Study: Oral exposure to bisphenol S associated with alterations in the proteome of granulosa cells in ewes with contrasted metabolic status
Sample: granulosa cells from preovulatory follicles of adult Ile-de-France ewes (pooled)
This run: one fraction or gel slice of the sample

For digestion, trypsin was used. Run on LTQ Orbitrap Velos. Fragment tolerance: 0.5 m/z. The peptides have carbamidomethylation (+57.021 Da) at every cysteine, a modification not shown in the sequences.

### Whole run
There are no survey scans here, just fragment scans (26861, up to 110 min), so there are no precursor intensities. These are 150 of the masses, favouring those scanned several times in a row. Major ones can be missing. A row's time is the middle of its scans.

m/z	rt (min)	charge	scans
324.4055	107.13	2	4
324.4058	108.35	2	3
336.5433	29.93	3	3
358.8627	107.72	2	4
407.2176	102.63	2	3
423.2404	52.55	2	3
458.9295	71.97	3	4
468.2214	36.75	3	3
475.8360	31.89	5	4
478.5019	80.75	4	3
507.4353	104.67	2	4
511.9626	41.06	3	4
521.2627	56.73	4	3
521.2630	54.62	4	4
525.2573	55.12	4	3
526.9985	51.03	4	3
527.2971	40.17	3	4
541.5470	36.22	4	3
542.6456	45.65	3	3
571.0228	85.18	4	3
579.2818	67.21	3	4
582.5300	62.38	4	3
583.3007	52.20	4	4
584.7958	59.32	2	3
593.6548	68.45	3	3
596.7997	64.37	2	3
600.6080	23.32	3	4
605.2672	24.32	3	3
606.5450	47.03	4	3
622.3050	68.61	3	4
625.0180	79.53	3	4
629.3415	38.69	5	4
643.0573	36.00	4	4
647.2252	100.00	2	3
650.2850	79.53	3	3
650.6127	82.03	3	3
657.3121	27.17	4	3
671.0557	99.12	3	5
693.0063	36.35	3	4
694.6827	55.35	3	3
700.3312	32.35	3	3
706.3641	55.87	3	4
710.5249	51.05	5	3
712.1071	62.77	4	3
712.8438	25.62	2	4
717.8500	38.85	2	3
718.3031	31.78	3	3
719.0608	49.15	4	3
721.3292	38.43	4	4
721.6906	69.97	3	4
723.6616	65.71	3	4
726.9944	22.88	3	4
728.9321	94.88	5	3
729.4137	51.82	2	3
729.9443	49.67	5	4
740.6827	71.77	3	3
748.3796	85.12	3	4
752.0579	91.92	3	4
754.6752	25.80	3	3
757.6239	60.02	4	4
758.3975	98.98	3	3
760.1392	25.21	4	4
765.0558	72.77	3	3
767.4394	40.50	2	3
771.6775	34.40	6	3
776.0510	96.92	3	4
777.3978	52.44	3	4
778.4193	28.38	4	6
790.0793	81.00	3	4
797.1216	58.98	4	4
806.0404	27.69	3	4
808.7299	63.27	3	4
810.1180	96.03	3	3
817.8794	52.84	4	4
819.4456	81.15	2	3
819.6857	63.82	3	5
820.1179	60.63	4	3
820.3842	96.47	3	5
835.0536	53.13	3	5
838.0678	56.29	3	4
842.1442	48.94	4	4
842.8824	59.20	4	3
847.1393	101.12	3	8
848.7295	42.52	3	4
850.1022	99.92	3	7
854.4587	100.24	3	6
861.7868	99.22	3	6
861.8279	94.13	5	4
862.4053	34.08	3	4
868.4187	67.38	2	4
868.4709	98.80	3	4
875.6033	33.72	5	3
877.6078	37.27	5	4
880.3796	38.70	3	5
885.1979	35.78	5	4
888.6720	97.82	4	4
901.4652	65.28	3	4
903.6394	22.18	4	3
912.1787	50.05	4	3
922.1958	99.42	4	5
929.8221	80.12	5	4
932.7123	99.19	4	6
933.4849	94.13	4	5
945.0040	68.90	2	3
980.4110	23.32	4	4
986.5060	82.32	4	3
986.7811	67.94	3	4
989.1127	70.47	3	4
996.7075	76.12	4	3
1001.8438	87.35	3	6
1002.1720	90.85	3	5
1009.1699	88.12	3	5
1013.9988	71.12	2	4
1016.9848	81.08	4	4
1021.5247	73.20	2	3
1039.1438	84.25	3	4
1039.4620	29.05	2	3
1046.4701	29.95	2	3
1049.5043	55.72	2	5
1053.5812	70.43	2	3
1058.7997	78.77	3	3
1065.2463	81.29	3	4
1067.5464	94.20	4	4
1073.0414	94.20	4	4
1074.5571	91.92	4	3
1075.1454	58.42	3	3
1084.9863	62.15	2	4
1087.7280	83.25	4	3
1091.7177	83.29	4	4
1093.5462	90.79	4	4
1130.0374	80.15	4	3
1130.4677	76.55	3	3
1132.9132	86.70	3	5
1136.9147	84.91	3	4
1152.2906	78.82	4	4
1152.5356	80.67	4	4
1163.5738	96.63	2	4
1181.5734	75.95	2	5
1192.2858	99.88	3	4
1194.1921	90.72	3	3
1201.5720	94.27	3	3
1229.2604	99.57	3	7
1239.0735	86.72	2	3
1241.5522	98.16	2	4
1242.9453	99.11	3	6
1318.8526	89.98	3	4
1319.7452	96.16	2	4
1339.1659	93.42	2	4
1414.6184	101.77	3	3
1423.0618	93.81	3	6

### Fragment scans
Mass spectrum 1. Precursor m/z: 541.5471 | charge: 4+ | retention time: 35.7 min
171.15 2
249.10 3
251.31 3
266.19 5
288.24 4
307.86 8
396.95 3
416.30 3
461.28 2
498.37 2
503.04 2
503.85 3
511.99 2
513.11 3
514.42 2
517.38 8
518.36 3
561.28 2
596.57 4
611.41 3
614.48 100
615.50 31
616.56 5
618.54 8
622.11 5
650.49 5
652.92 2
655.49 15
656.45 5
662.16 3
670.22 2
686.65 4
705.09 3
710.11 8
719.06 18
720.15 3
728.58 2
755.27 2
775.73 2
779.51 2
Candidate sequences:
#1 HQLYIHETVNSNIPTKLR (confidence 99%)
Source protein: Fibrinogen beta chain (JEQ12_007054, A0A836CUX2)
Ion assignments:
249.10,b2-NH3
266.19,b2
288.24,y2
307.86,y5++
416.30,y3
461.28,b7++
517.38,y4
518.36,y4 isotope
614.48,y5
615.50,y5 isotope
618.54,b10++
655.49,b5
656.45,b5 isotope
719.06,b12++

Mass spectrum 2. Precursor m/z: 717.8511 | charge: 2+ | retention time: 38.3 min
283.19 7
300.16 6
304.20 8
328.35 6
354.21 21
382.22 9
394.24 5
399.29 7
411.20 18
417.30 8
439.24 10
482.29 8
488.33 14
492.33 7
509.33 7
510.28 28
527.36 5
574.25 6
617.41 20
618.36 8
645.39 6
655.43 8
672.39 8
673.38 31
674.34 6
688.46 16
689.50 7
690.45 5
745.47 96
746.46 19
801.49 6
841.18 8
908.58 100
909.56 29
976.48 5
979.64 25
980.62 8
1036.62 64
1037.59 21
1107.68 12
Candidate sequences:
#1 VGGNAGAYGAEALER (confidence 99%)
Source protein: Hemoglobin subunit alpha-1/2 (P68240) (or a close relative)
Ion assignments:
300.16,a4
304.20,y2
328.35,b4
382.22,b5-NH3
417.30,y3
439.24,b6-NH3
488.33,y4
509.33,b7-H2O
510.28,b7-NH3
527.36,b7
617.41,y5
618.36,y5 isotope
672.39,b8-H2O
673.38,b8-NH3
674.34,b8-NH3 isotope
688.46,y6
689.50,y6 isotope
690.45,b8
745.47,y7
746.46,y7 isotope
801.49,b10-NH3
908.58,y8
909.56,y8 isotope
979.64,y9
980.62,y9 isotope
1036.62,y10
1037.59,y10 isotope
1107.68,y11

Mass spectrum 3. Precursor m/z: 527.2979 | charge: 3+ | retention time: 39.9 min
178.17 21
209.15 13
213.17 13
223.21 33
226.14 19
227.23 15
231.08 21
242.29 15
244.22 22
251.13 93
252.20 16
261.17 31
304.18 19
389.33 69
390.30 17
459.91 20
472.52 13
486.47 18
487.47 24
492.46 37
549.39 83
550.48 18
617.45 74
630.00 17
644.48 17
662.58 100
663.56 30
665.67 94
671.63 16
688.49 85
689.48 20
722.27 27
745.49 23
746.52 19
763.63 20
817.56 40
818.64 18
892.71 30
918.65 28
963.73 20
Candidate sequences:
#1 HLAGLGLTEAIDKNK (confidence 99%)
Source protein: Serpin H1 (JEQ12_006379, A0A836CUZ5)
Ion assignments:
223.21,a2
244.22,y2-NH3
251.13,b2
261.17,y2
304.18,b3-H2O
389.33,y3
390.30,y3 isotope
459.91,y8++
486.47,y4-H2O
492.46,b5
549.39,b6
550.48,b6 isotope
617.45,y5
630.00,y12++
644.48,b7-H2O
662.58,b7
663.56,b7 isotope
665.67,y13++
688.49,y6
689.48,y6 isotope
722.27,y14++
745.49,b8-H2O
763.63,b8
817.56,y7
818.64,y7 isotope
892.71,b9
918.65,y8
963.73,b10

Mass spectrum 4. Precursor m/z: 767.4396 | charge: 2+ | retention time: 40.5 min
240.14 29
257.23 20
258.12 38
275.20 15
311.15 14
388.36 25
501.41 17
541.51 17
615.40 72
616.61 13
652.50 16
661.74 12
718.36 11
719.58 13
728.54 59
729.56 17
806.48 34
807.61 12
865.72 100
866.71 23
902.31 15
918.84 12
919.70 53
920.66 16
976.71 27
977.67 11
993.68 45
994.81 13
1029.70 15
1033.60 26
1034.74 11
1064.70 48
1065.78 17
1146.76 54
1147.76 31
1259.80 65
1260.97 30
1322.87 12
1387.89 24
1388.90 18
Candidate sequences:
#1 VIEQAQHINLLQK (confidence 99%)
Source protein: Fibrinogen alpha chain (FGA, A0AC11E6W8)
Ion assignments:
257.23,y2-H2O
275.20,y2
388.36,y3
501.41,y4
541.51,b5
615.40,y5
652.50,b6-NH3 or y11-H2O++
661.74,y11++
728.54,y6
729.56,y6 isotope
806.48,b7
807.61,b7 isotope
865.72,y7
866.71,y7 isotope
919.70,b8
920.66,b8 isotope
976.71,y8-NH3
977.67,y8-NH3 isotope
993.68,y8
994.81,y8 isotope
1033.60,b9
1034.74,b9 isotope
1064.70,y9
1065.78,y9 isotope
1146.76,b10
1147.76,b10 isotope
1259.80,b11
1260.97,b11 isotope
1387.89,b12
1388.90,b12 isotope

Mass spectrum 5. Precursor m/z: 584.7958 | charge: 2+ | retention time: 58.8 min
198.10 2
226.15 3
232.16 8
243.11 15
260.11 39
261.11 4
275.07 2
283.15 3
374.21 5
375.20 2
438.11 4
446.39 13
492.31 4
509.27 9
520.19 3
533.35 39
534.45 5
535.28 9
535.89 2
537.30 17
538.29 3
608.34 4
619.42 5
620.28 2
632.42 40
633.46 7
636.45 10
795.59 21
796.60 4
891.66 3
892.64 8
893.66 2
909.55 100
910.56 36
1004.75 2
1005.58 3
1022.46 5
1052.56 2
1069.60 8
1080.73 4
Candidate sequences:
#1 VCNYVSWIK (confidence 99%)
Source protein: Serine protease 1 (PRSS1, P00760, Bos taurus), a common contaminant
Ion assignments:
232.16,a2
243.11,b2-NH3 or y2-NH3
260.11,b2 or y2
374.21,b3
446.39,y3
509.27,a4
520.19,b4-NH3
533.35,y4
534.45,y4 isotope
535.28,y8++
537.30,b4
538.29,b4 isotope
608.34,a5
619.42,b5-NH3
620.28,b5-NH3 isotope
632.42,y5
633.46,y5 isotope
636.45,b5
795.59,y6
796.60,y6 isotope
909.55,y7
910.56,y7 isotope
1005.58,b8-NH3
1022.46,b8
1052.56,y8-NH3
1069.60,y8

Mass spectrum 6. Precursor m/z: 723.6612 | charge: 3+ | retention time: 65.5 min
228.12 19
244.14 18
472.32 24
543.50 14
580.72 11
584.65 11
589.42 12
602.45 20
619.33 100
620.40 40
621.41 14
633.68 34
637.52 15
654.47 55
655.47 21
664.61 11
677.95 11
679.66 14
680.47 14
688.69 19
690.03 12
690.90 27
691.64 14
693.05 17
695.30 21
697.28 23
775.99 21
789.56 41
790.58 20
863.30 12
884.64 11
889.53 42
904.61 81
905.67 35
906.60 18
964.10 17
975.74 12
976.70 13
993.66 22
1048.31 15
Candidate sequences:
#1 FFEHFGDLSNADAVM[Oxidation]NNPK (confidence 90%)
Source protein: Hemoglobin subunit beta (HBB, P02075) (or a close relative)
Ion assignments:
244.14,y2
472.32,y4
602.45,y5-NH3
619.33,y5
620.40,y5 isotope
633.68,b11++
690.90,b12++
775.99,b14++
789.56,y7
790.58,y7 isotope
904.61,y8
905.67,y8 isotope
975.74,y9
993.66,b8

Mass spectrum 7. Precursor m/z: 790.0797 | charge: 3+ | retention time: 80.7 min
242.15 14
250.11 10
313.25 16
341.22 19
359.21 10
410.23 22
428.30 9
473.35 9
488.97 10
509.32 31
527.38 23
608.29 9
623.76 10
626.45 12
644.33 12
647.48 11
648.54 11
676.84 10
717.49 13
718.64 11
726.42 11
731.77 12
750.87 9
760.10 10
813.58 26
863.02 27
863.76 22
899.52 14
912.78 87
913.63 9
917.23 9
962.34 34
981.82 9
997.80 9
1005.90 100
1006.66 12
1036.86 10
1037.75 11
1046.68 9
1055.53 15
Candidate sequences:
#1 TGTVSVVCLVNDFYPKDINVK (confidence 99%)
Source protein: Ig-like domain-containing protein (JEQ12_013893, A0A836A6X3)
Ion assignments:
242.15,b3-H2O
341.22,b4-H2O
359.21,b4
428.30,b5-H2O
473.35,y4
488.97,y8++
527.38,b6-H2O
623.76,b12++
626.45,b7-H2O
644.33,b7
676.84,y11++
726.42,y12++
813.58,y7
863.02,y14++
899.52,b9-H2O
912.78,y15++
962.34,y16++
1005.90,y17++
1055.53,y18++

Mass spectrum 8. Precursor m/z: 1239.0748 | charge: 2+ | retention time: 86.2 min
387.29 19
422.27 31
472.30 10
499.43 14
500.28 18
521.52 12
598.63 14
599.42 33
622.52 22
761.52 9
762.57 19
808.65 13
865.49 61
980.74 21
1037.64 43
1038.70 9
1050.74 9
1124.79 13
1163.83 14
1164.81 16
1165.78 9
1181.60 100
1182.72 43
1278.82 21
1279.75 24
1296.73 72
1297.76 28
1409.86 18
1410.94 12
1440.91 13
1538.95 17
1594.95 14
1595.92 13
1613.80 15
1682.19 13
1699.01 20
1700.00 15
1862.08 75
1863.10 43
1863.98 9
Candidate sequences:
#1 QQFLVYCEIDGSGN[Deamidated]GWTVFQK (confidence 95%)
Source protein: Fibrinogen gamma chain (FGG, A0AC11BYL8)
Ion assignments:
387.29,b3-NH3
422.27,y3
499.43,b4-H2O
500.28,b4-NH3
521.52,y4
598.63,b5-H2O
599.42,b5-NH3
622.52,y5
761.52,b6-H2O
762.57,b6-NH3
808.65,y6
865.49,y7
980.74,y8
1037.64,y9
1038.70,y9 isotope
1050.74,b8-H2O
1124.79,y10
1163.83,b9-H2O
1164.81,b9-NH3 or y11-NH3
1181.60,y11
1182.72,y11 isotope
1278.82,b10-H2O or y12-H2O
1279.75,b10-NH3 or y12-NH3
1296.73,y12
1297.76,y12 isotope
1409.86,y13
1410.94,y13 isotope
1440.91,b12
1538.95,y14
1594.95,b14-H2O
1595.92,b14-H2O isotope
1699.01,y15
1700.00,y15 isotope
1862.08,y16
1863.10,y16 isotope

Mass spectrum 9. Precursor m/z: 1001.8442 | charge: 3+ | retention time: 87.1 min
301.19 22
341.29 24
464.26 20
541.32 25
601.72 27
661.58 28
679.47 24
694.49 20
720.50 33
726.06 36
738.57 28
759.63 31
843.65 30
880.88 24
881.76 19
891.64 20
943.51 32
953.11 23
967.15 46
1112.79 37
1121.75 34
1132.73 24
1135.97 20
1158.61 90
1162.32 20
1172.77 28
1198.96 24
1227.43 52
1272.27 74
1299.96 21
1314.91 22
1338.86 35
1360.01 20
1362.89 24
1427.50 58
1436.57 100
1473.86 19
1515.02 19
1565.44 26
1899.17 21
Candidate sequences:
#1 TIISSSNENLVQNLKETLQETAQETVN (confidence 90%)
Source protein: Uncharacterized protein (LOC114117619, A0AC11D390)
Ion assignments:
661.58,y6
891.64,y8
1112.79,b20-H2O++
1121.75,b20++
1132.73,y10
1158.61,b11
1198.96,b22-H2O++
1338.86,y24++
1362.89,y12
1427.50,b26-H2O++
1436.57,b26++
1473.86,y13-NH3

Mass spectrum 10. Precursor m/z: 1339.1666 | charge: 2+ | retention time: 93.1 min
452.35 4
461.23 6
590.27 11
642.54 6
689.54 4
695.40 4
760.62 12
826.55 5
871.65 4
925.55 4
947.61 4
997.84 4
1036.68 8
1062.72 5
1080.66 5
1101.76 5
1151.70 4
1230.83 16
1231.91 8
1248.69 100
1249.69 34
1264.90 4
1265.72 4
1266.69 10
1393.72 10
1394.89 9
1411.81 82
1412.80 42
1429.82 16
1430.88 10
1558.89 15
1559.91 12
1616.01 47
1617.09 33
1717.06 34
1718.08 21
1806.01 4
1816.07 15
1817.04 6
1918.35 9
Candidate sequences:
#1 STLSVTCLVTGFYPDYIAVEWQK (confidence 99%)
Source protein: Uncharacterized protein (A0AC11DIZ4)
Ion assignments:
461.23,y3
590.27,y4
689.54,y5
760.62,y6
1036.68,y8
1062.72,b10
1101.76,b11-H2O
1151.70,y9
1230.83,y10-H2O
1231.91,y10-H2O isotope
1248.69,y10
1249.69,y10 isotope
1266.69,b12
1393.72,y11-H2O
1394.89,y11-H2O isotope
1411.81,y11
1412.80,y11 isotope
1429.82,b13
1430.88,b13 isotope
1558.89,y12
1559.91,y12 isotope
1616.01,y13
1617.09,y13 isotope
1717.06,y14
1718.08,y14 isotope
1816.07,y15
1817.04,y15 isotope
1918.35,b17

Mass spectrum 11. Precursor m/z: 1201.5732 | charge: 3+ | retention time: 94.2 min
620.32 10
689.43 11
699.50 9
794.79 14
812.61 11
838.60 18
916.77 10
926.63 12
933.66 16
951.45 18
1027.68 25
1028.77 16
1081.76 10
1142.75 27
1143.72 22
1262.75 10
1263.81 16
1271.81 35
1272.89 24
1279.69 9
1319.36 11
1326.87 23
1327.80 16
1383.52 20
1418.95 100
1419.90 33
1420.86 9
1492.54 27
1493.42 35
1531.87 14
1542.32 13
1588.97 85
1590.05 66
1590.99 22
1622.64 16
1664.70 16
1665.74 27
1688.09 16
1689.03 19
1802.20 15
Candidate sequences:
#1 FQSSAVM[Oxidation]ALQEACEAYLVGLFEDTNLCAIHAK (confidence 99%)
Source protein: a variant or close relative of Histone H2A (JEQ12_000787, A0A836D6V4)
Ion assignments:
699.50,y6
812.61,y7
838.60,b8
926.63,y8
933.66,b9-H2O
1027.68,y9
1028.77,y9 isotope
1142.75,y10
1143.72,y10 isotope
1262.75,y22++ or b12-NH3
1271.81,y11
1272.89,y11 isotope
1279.69,b12
1326.87,y23++
1383.52,y24++
1418.95,y25++ or y12
1492.54,y26++
1531.87,y13
1588.97,y14
1590.05,y14 isotope
1664.70,y30++
1688.09,y15
1689.03,y15 isotope

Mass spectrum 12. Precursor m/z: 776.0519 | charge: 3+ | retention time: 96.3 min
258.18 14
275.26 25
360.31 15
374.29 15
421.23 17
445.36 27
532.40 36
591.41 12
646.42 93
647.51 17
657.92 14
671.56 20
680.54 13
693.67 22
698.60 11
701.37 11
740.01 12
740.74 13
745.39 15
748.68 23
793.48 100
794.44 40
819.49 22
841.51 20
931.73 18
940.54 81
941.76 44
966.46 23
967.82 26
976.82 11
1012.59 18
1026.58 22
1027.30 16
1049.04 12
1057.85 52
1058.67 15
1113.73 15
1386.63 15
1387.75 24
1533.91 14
Candidate sequences:
#1 VIFSGSLDFFSDAFFNSAVQK (confidence 99%)
Source protein: Dolichyl-diphosphooligosaccharide--protein glycosyltransferase non-catalytic subunit (DDOST, A0AC11CHD1)
Ion assignments:
258.18,y2-NH3
275.26,y2
360.31,b3
374.29,y3
445.36,y4
532.40,y5
591.41,b6
646.42,y6
647.51,y6 isotope
745.39,y13-H2O++
793.48,y7
794.44,y7 isotope
819.49,b8
931.73,y17-H2O++
940.54,y8
966.46,b9
1026.58,b19++
1057.85,y19++
1113.73,b10
1386.63,b13
1533.91,b14

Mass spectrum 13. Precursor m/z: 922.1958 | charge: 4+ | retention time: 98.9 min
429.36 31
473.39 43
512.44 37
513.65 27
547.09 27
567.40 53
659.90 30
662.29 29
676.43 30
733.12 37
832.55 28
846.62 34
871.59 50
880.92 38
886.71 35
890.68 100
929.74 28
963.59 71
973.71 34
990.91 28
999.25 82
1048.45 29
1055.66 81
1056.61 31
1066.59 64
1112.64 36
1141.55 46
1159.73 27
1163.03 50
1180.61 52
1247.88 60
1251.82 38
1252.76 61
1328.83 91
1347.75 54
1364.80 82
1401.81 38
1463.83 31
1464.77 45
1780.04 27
Candidate sequences:
#1 FNDLGEENFQGLVLIAFSQYLQQCPFDEHVK (confidence 90%)
Source protein: Albumin (ALB, P14639)
Ion assignments:
512.44,y4
676.43,b6
846.62,y13++
871.59,y7
880.92,b16++
963.59,y15++
990.91,y16-NH3++
999.25,y16++
1048.45,b9-H2O
1055.66,y17++
1066.59,b9
1159.73,y9
1180.61,y30+++
1347.75,b12-NH3
1364.80,b12
1463.83,b13

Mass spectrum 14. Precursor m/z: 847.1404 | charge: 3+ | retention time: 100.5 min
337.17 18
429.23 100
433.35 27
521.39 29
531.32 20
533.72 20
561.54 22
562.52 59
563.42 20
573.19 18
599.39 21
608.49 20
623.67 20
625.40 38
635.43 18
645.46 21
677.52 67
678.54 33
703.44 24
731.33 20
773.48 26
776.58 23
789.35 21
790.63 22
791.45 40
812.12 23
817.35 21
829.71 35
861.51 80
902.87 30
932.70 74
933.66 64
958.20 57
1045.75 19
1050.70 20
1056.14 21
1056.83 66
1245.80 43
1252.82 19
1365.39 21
Candidate sequences:
#1 [Gln->pyro-Glu]-QGLM[Oxidation]PVLESLKVSILAAIDEASKK (confidence 90%)
Source protein: Apolipoprotein A1 (APOA1, A0AC11CS51)
Ion assignments:
429.23,b4
433.35,y4
562.52,y5
563.42,y5 isotope
608.49,b6-NH3
623.67,y12++
625.40,b6
677.52,y6
678.54,y6 isotope
773.48,y7-NH3
790.63,y7
791.45,y22+++
861.51,y8
932.70,y9
958.20,y18++
1045.75,y10
1050.70,b10-NH3
1056.14,y20++
1245.80,y12

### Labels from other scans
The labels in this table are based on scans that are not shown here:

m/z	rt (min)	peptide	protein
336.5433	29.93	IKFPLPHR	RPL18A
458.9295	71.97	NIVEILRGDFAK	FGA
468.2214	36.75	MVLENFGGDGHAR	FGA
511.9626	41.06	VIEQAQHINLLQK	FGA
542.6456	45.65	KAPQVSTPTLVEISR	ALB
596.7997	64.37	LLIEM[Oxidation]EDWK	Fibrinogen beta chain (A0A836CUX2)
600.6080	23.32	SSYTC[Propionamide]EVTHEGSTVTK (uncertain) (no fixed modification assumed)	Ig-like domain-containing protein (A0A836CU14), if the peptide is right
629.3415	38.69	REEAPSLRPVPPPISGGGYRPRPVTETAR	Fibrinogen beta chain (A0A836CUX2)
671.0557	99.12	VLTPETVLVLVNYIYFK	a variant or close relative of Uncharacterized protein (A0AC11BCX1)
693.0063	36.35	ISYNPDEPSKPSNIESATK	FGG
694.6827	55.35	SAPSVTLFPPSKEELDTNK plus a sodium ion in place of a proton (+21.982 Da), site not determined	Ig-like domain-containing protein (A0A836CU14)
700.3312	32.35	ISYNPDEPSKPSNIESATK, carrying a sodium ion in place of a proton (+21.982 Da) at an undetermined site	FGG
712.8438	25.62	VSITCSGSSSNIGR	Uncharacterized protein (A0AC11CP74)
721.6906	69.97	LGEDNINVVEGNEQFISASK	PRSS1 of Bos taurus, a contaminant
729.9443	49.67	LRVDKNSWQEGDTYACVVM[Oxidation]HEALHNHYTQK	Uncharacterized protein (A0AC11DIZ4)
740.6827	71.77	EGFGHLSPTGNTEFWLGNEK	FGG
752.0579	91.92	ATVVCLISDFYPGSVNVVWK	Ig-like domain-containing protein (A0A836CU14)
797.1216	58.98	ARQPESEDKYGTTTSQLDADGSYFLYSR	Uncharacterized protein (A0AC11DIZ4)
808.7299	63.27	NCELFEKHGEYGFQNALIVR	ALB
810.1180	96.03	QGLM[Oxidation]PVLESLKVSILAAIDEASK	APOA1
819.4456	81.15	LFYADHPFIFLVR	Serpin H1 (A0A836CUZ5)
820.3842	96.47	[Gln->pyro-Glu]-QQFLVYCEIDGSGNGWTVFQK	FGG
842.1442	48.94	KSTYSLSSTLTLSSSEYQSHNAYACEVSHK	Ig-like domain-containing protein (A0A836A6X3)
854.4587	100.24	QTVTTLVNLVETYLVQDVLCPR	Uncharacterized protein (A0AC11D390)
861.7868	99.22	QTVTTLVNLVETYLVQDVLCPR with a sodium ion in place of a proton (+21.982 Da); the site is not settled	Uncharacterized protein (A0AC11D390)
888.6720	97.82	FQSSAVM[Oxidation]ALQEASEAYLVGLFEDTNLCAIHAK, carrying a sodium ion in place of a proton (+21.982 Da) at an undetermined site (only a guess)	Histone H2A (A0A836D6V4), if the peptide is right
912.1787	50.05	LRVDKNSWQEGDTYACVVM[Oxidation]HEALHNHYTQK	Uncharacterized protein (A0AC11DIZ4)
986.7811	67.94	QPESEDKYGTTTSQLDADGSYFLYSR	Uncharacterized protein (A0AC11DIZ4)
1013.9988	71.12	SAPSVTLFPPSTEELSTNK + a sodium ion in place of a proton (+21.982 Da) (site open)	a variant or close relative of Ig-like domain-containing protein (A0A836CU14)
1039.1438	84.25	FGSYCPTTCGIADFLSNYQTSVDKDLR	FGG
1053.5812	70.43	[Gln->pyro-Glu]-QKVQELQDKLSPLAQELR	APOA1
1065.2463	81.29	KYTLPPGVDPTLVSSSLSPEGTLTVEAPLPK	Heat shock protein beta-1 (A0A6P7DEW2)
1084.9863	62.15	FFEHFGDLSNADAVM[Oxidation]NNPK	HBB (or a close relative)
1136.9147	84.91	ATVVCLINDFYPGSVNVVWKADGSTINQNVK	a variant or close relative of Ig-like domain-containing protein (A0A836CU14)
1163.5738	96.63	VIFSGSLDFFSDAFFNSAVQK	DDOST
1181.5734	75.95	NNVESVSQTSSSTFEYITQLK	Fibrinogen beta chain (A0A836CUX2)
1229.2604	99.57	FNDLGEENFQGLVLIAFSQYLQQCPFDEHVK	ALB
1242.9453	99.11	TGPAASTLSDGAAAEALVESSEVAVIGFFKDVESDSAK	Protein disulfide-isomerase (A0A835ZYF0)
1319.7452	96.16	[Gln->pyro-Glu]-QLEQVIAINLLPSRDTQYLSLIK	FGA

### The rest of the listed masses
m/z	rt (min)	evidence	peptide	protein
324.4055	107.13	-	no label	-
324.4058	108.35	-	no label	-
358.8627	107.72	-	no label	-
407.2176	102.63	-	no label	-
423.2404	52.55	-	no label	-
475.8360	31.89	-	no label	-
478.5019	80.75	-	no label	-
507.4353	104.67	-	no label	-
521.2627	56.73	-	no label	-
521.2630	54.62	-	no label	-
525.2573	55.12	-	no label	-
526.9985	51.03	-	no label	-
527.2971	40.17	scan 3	HLAGLGLTEAIDKNK	Serpin H1 (A0A836CUZ5)
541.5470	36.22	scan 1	HQLYIHETVNSNIPTKLR	Fibrinogen beta chain (A0A836CUX2)
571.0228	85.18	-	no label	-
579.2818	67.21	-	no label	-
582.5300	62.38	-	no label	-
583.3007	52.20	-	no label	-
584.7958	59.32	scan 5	VCNYVSWIK	PRSS1 of Bos taurus, a contaminant
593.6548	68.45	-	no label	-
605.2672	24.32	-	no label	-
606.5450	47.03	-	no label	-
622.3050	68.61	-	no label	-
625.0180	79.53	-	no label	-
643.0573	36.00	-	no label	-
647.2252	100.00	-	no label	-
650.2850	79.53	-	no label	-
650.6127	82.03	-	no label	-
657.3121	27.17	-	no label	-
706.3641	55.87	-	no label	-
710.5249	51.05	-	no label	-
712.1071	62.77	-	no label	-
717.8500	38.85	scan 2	VGGNAGAYGAEALER	Hemoglobin subunit alpha-1/2 (P68240) (or a close relative)
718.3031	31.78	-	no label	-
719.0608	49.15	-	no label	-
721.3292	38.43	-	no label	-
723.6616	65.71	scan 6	FFEHFGDLSNADAVM[Oxidation]NNPK	HBB (or a close relative)
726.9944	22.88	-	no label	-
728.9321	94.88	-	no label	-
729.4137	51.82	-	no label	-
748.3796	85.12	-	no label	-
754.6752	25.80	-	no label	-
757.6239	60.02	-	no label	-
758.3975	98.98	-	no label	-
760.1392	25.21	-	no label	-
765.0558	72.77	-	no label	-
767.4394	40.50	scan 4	VIEQAQHINLLQK	FGA
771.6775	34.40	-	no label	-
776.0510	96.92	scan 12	VIFSGSLDFFSDAFFNSAVQK	DDOST
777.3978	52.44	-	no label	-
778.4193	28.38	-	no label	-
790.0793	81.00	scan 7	TGTVSVVCLVNDFYPKDINVK	Ig-like domain-containing protein (A0A836A6X3)
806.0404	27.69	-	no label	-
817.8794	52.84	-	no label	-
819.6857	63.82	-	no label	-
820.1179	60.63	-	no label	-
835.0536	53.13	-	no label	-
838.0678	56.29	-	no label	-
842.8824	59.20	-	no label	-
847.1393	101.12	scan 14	[Gln->pyro-Glu]-QGLM[Oxidation]PVLESLKVSILAAIDEASKK	APOA1
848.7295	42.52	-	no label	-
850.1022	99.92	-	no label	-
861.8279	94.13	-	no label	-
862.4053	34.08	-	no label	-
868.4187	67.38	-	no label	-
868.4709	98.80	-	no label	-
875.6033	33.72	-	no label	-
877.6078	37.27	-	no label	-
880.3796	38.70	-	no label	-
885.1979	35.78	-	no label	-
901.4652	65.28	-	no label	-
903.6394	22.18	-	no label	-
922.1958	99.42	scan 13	FNDLGEENFQGLVLIAFSQYLQQCPFDEHVK	ALB
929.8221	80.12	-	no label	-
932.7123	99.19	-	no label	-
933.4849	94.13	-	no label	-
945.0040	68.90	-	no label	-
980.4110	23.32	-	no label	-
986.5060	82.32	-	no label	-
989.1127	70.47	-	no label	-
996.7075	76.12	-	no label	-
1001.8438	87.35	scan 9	TIISSSNENLVQNLKETLQETAQETVN	Uncharacterized protein (A0AC11D390)
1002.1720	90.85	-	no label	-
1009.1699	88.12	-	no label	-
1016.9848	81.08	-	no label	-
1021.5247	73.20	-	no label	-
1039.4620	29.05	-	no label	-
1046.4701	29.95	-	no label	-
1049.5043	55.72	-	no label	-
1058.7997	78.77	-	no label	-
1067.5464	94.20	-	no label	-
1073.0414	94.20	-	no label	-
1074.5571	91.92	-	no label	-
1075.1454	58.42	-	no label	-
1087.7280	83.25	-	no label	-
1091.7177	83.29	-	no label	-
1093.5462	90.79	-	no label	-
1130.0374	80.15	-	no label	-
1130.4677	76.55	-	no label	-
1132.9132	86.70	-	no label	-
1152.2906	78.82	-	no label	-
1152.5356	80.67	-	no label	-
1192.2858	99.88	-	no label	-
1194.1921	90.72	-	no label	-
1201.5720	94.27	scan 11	FQSSAVM[Oxidation]ALQEACEAYLVGLFEDTNLCAIHAK	a variant or close relative of Histone H2A (A0A836D6V4)
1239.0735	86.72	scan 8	QQFLVYCEIDGSGN[Deamidated]GWTVFQK	FGG
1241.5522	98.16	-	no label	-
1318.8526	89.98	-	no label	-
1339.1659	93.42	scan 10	STLSVTCLVTGFYPDYIAVEWQK	Uncharacterized protein (A0AC11DIZ4)
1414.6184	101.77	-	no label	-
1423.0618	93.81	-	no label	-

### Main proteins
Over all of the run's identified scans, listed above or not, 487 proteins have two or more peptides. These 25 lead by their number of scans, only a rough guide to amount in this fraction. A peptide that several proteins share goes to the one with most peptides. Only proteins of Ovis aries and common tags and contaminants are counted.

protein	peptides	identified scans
Fibrinogen alpha chain (FGA, A0AC11E6W8)	72	451
Fibrinogen gamma chain (FGG, A0AC11BYL8)	44	302
Albumin (ALB, P14639)	72	244
Fibrinogen beta chain (JEQ12_007054, A0A836CUX2)	51	225
Ig-like domain-containing protein (JEQ12_007521, A0A836CU14)	30	171
Uncharacterized protein (A0AC11DIZ4)	26	167
Serpin H1 (JEQ12_006379, A0A836CUZ5)	32	139
Hemoglobin subunit beta (HBB, P02075)	22	108
Apolipoprotein A1 (APOA1, A0AC11CS51)	37	106
Histone H2A (JEQ12_000787, A0A836D6V4)	25	98
Uncharacterized protein (LOC114117619, A0AC11D390)	19	92
Complement C3 (JEQ12_016412, A0A836AC75)	54	90
Hemoglobin subunit alpha-1/2 (P68240)	17	80
Ig-like domain-containing protein (JEQ12_013893, A0A836A6X3)	11	61
Protein disulfide-isomerase A6 (PDIA6, A0A6P3YI89)	23	60
ATP synthase subunit beta (JEQ12_014590, A0A836AL76)	20	56
Serine protease 1 (PRSS1, P00760, Bos taurus), a common contaminant	9	56
H1.1 linker histone, cluster member (H1-1, A0AC11D1V3)	17	53
C4a anaphylatoxin (JEQ12_010475, A0A836CVH6)	34	51
Non-selective voltage-gated ion channel VDAC1 (VDAC1, A0A6P7EFR0)	24	49
Actin, cytoplasmic 1 (ACTB, P60713)	20	47
Signal recognition particle receptor subunit beta (JEQ12_001804, A0A836AQP3)	37	46
Cholesterol side-chain cleavage enzyme, mitochondrial (CYP11A1, P79202)	27	44
Malate dehydrogenase (JEQ12_012624, A0A6P3EED1)	23	41
Solute carrier family 25 member 5 (SLC25A5, A0AC11D7F1)	23	37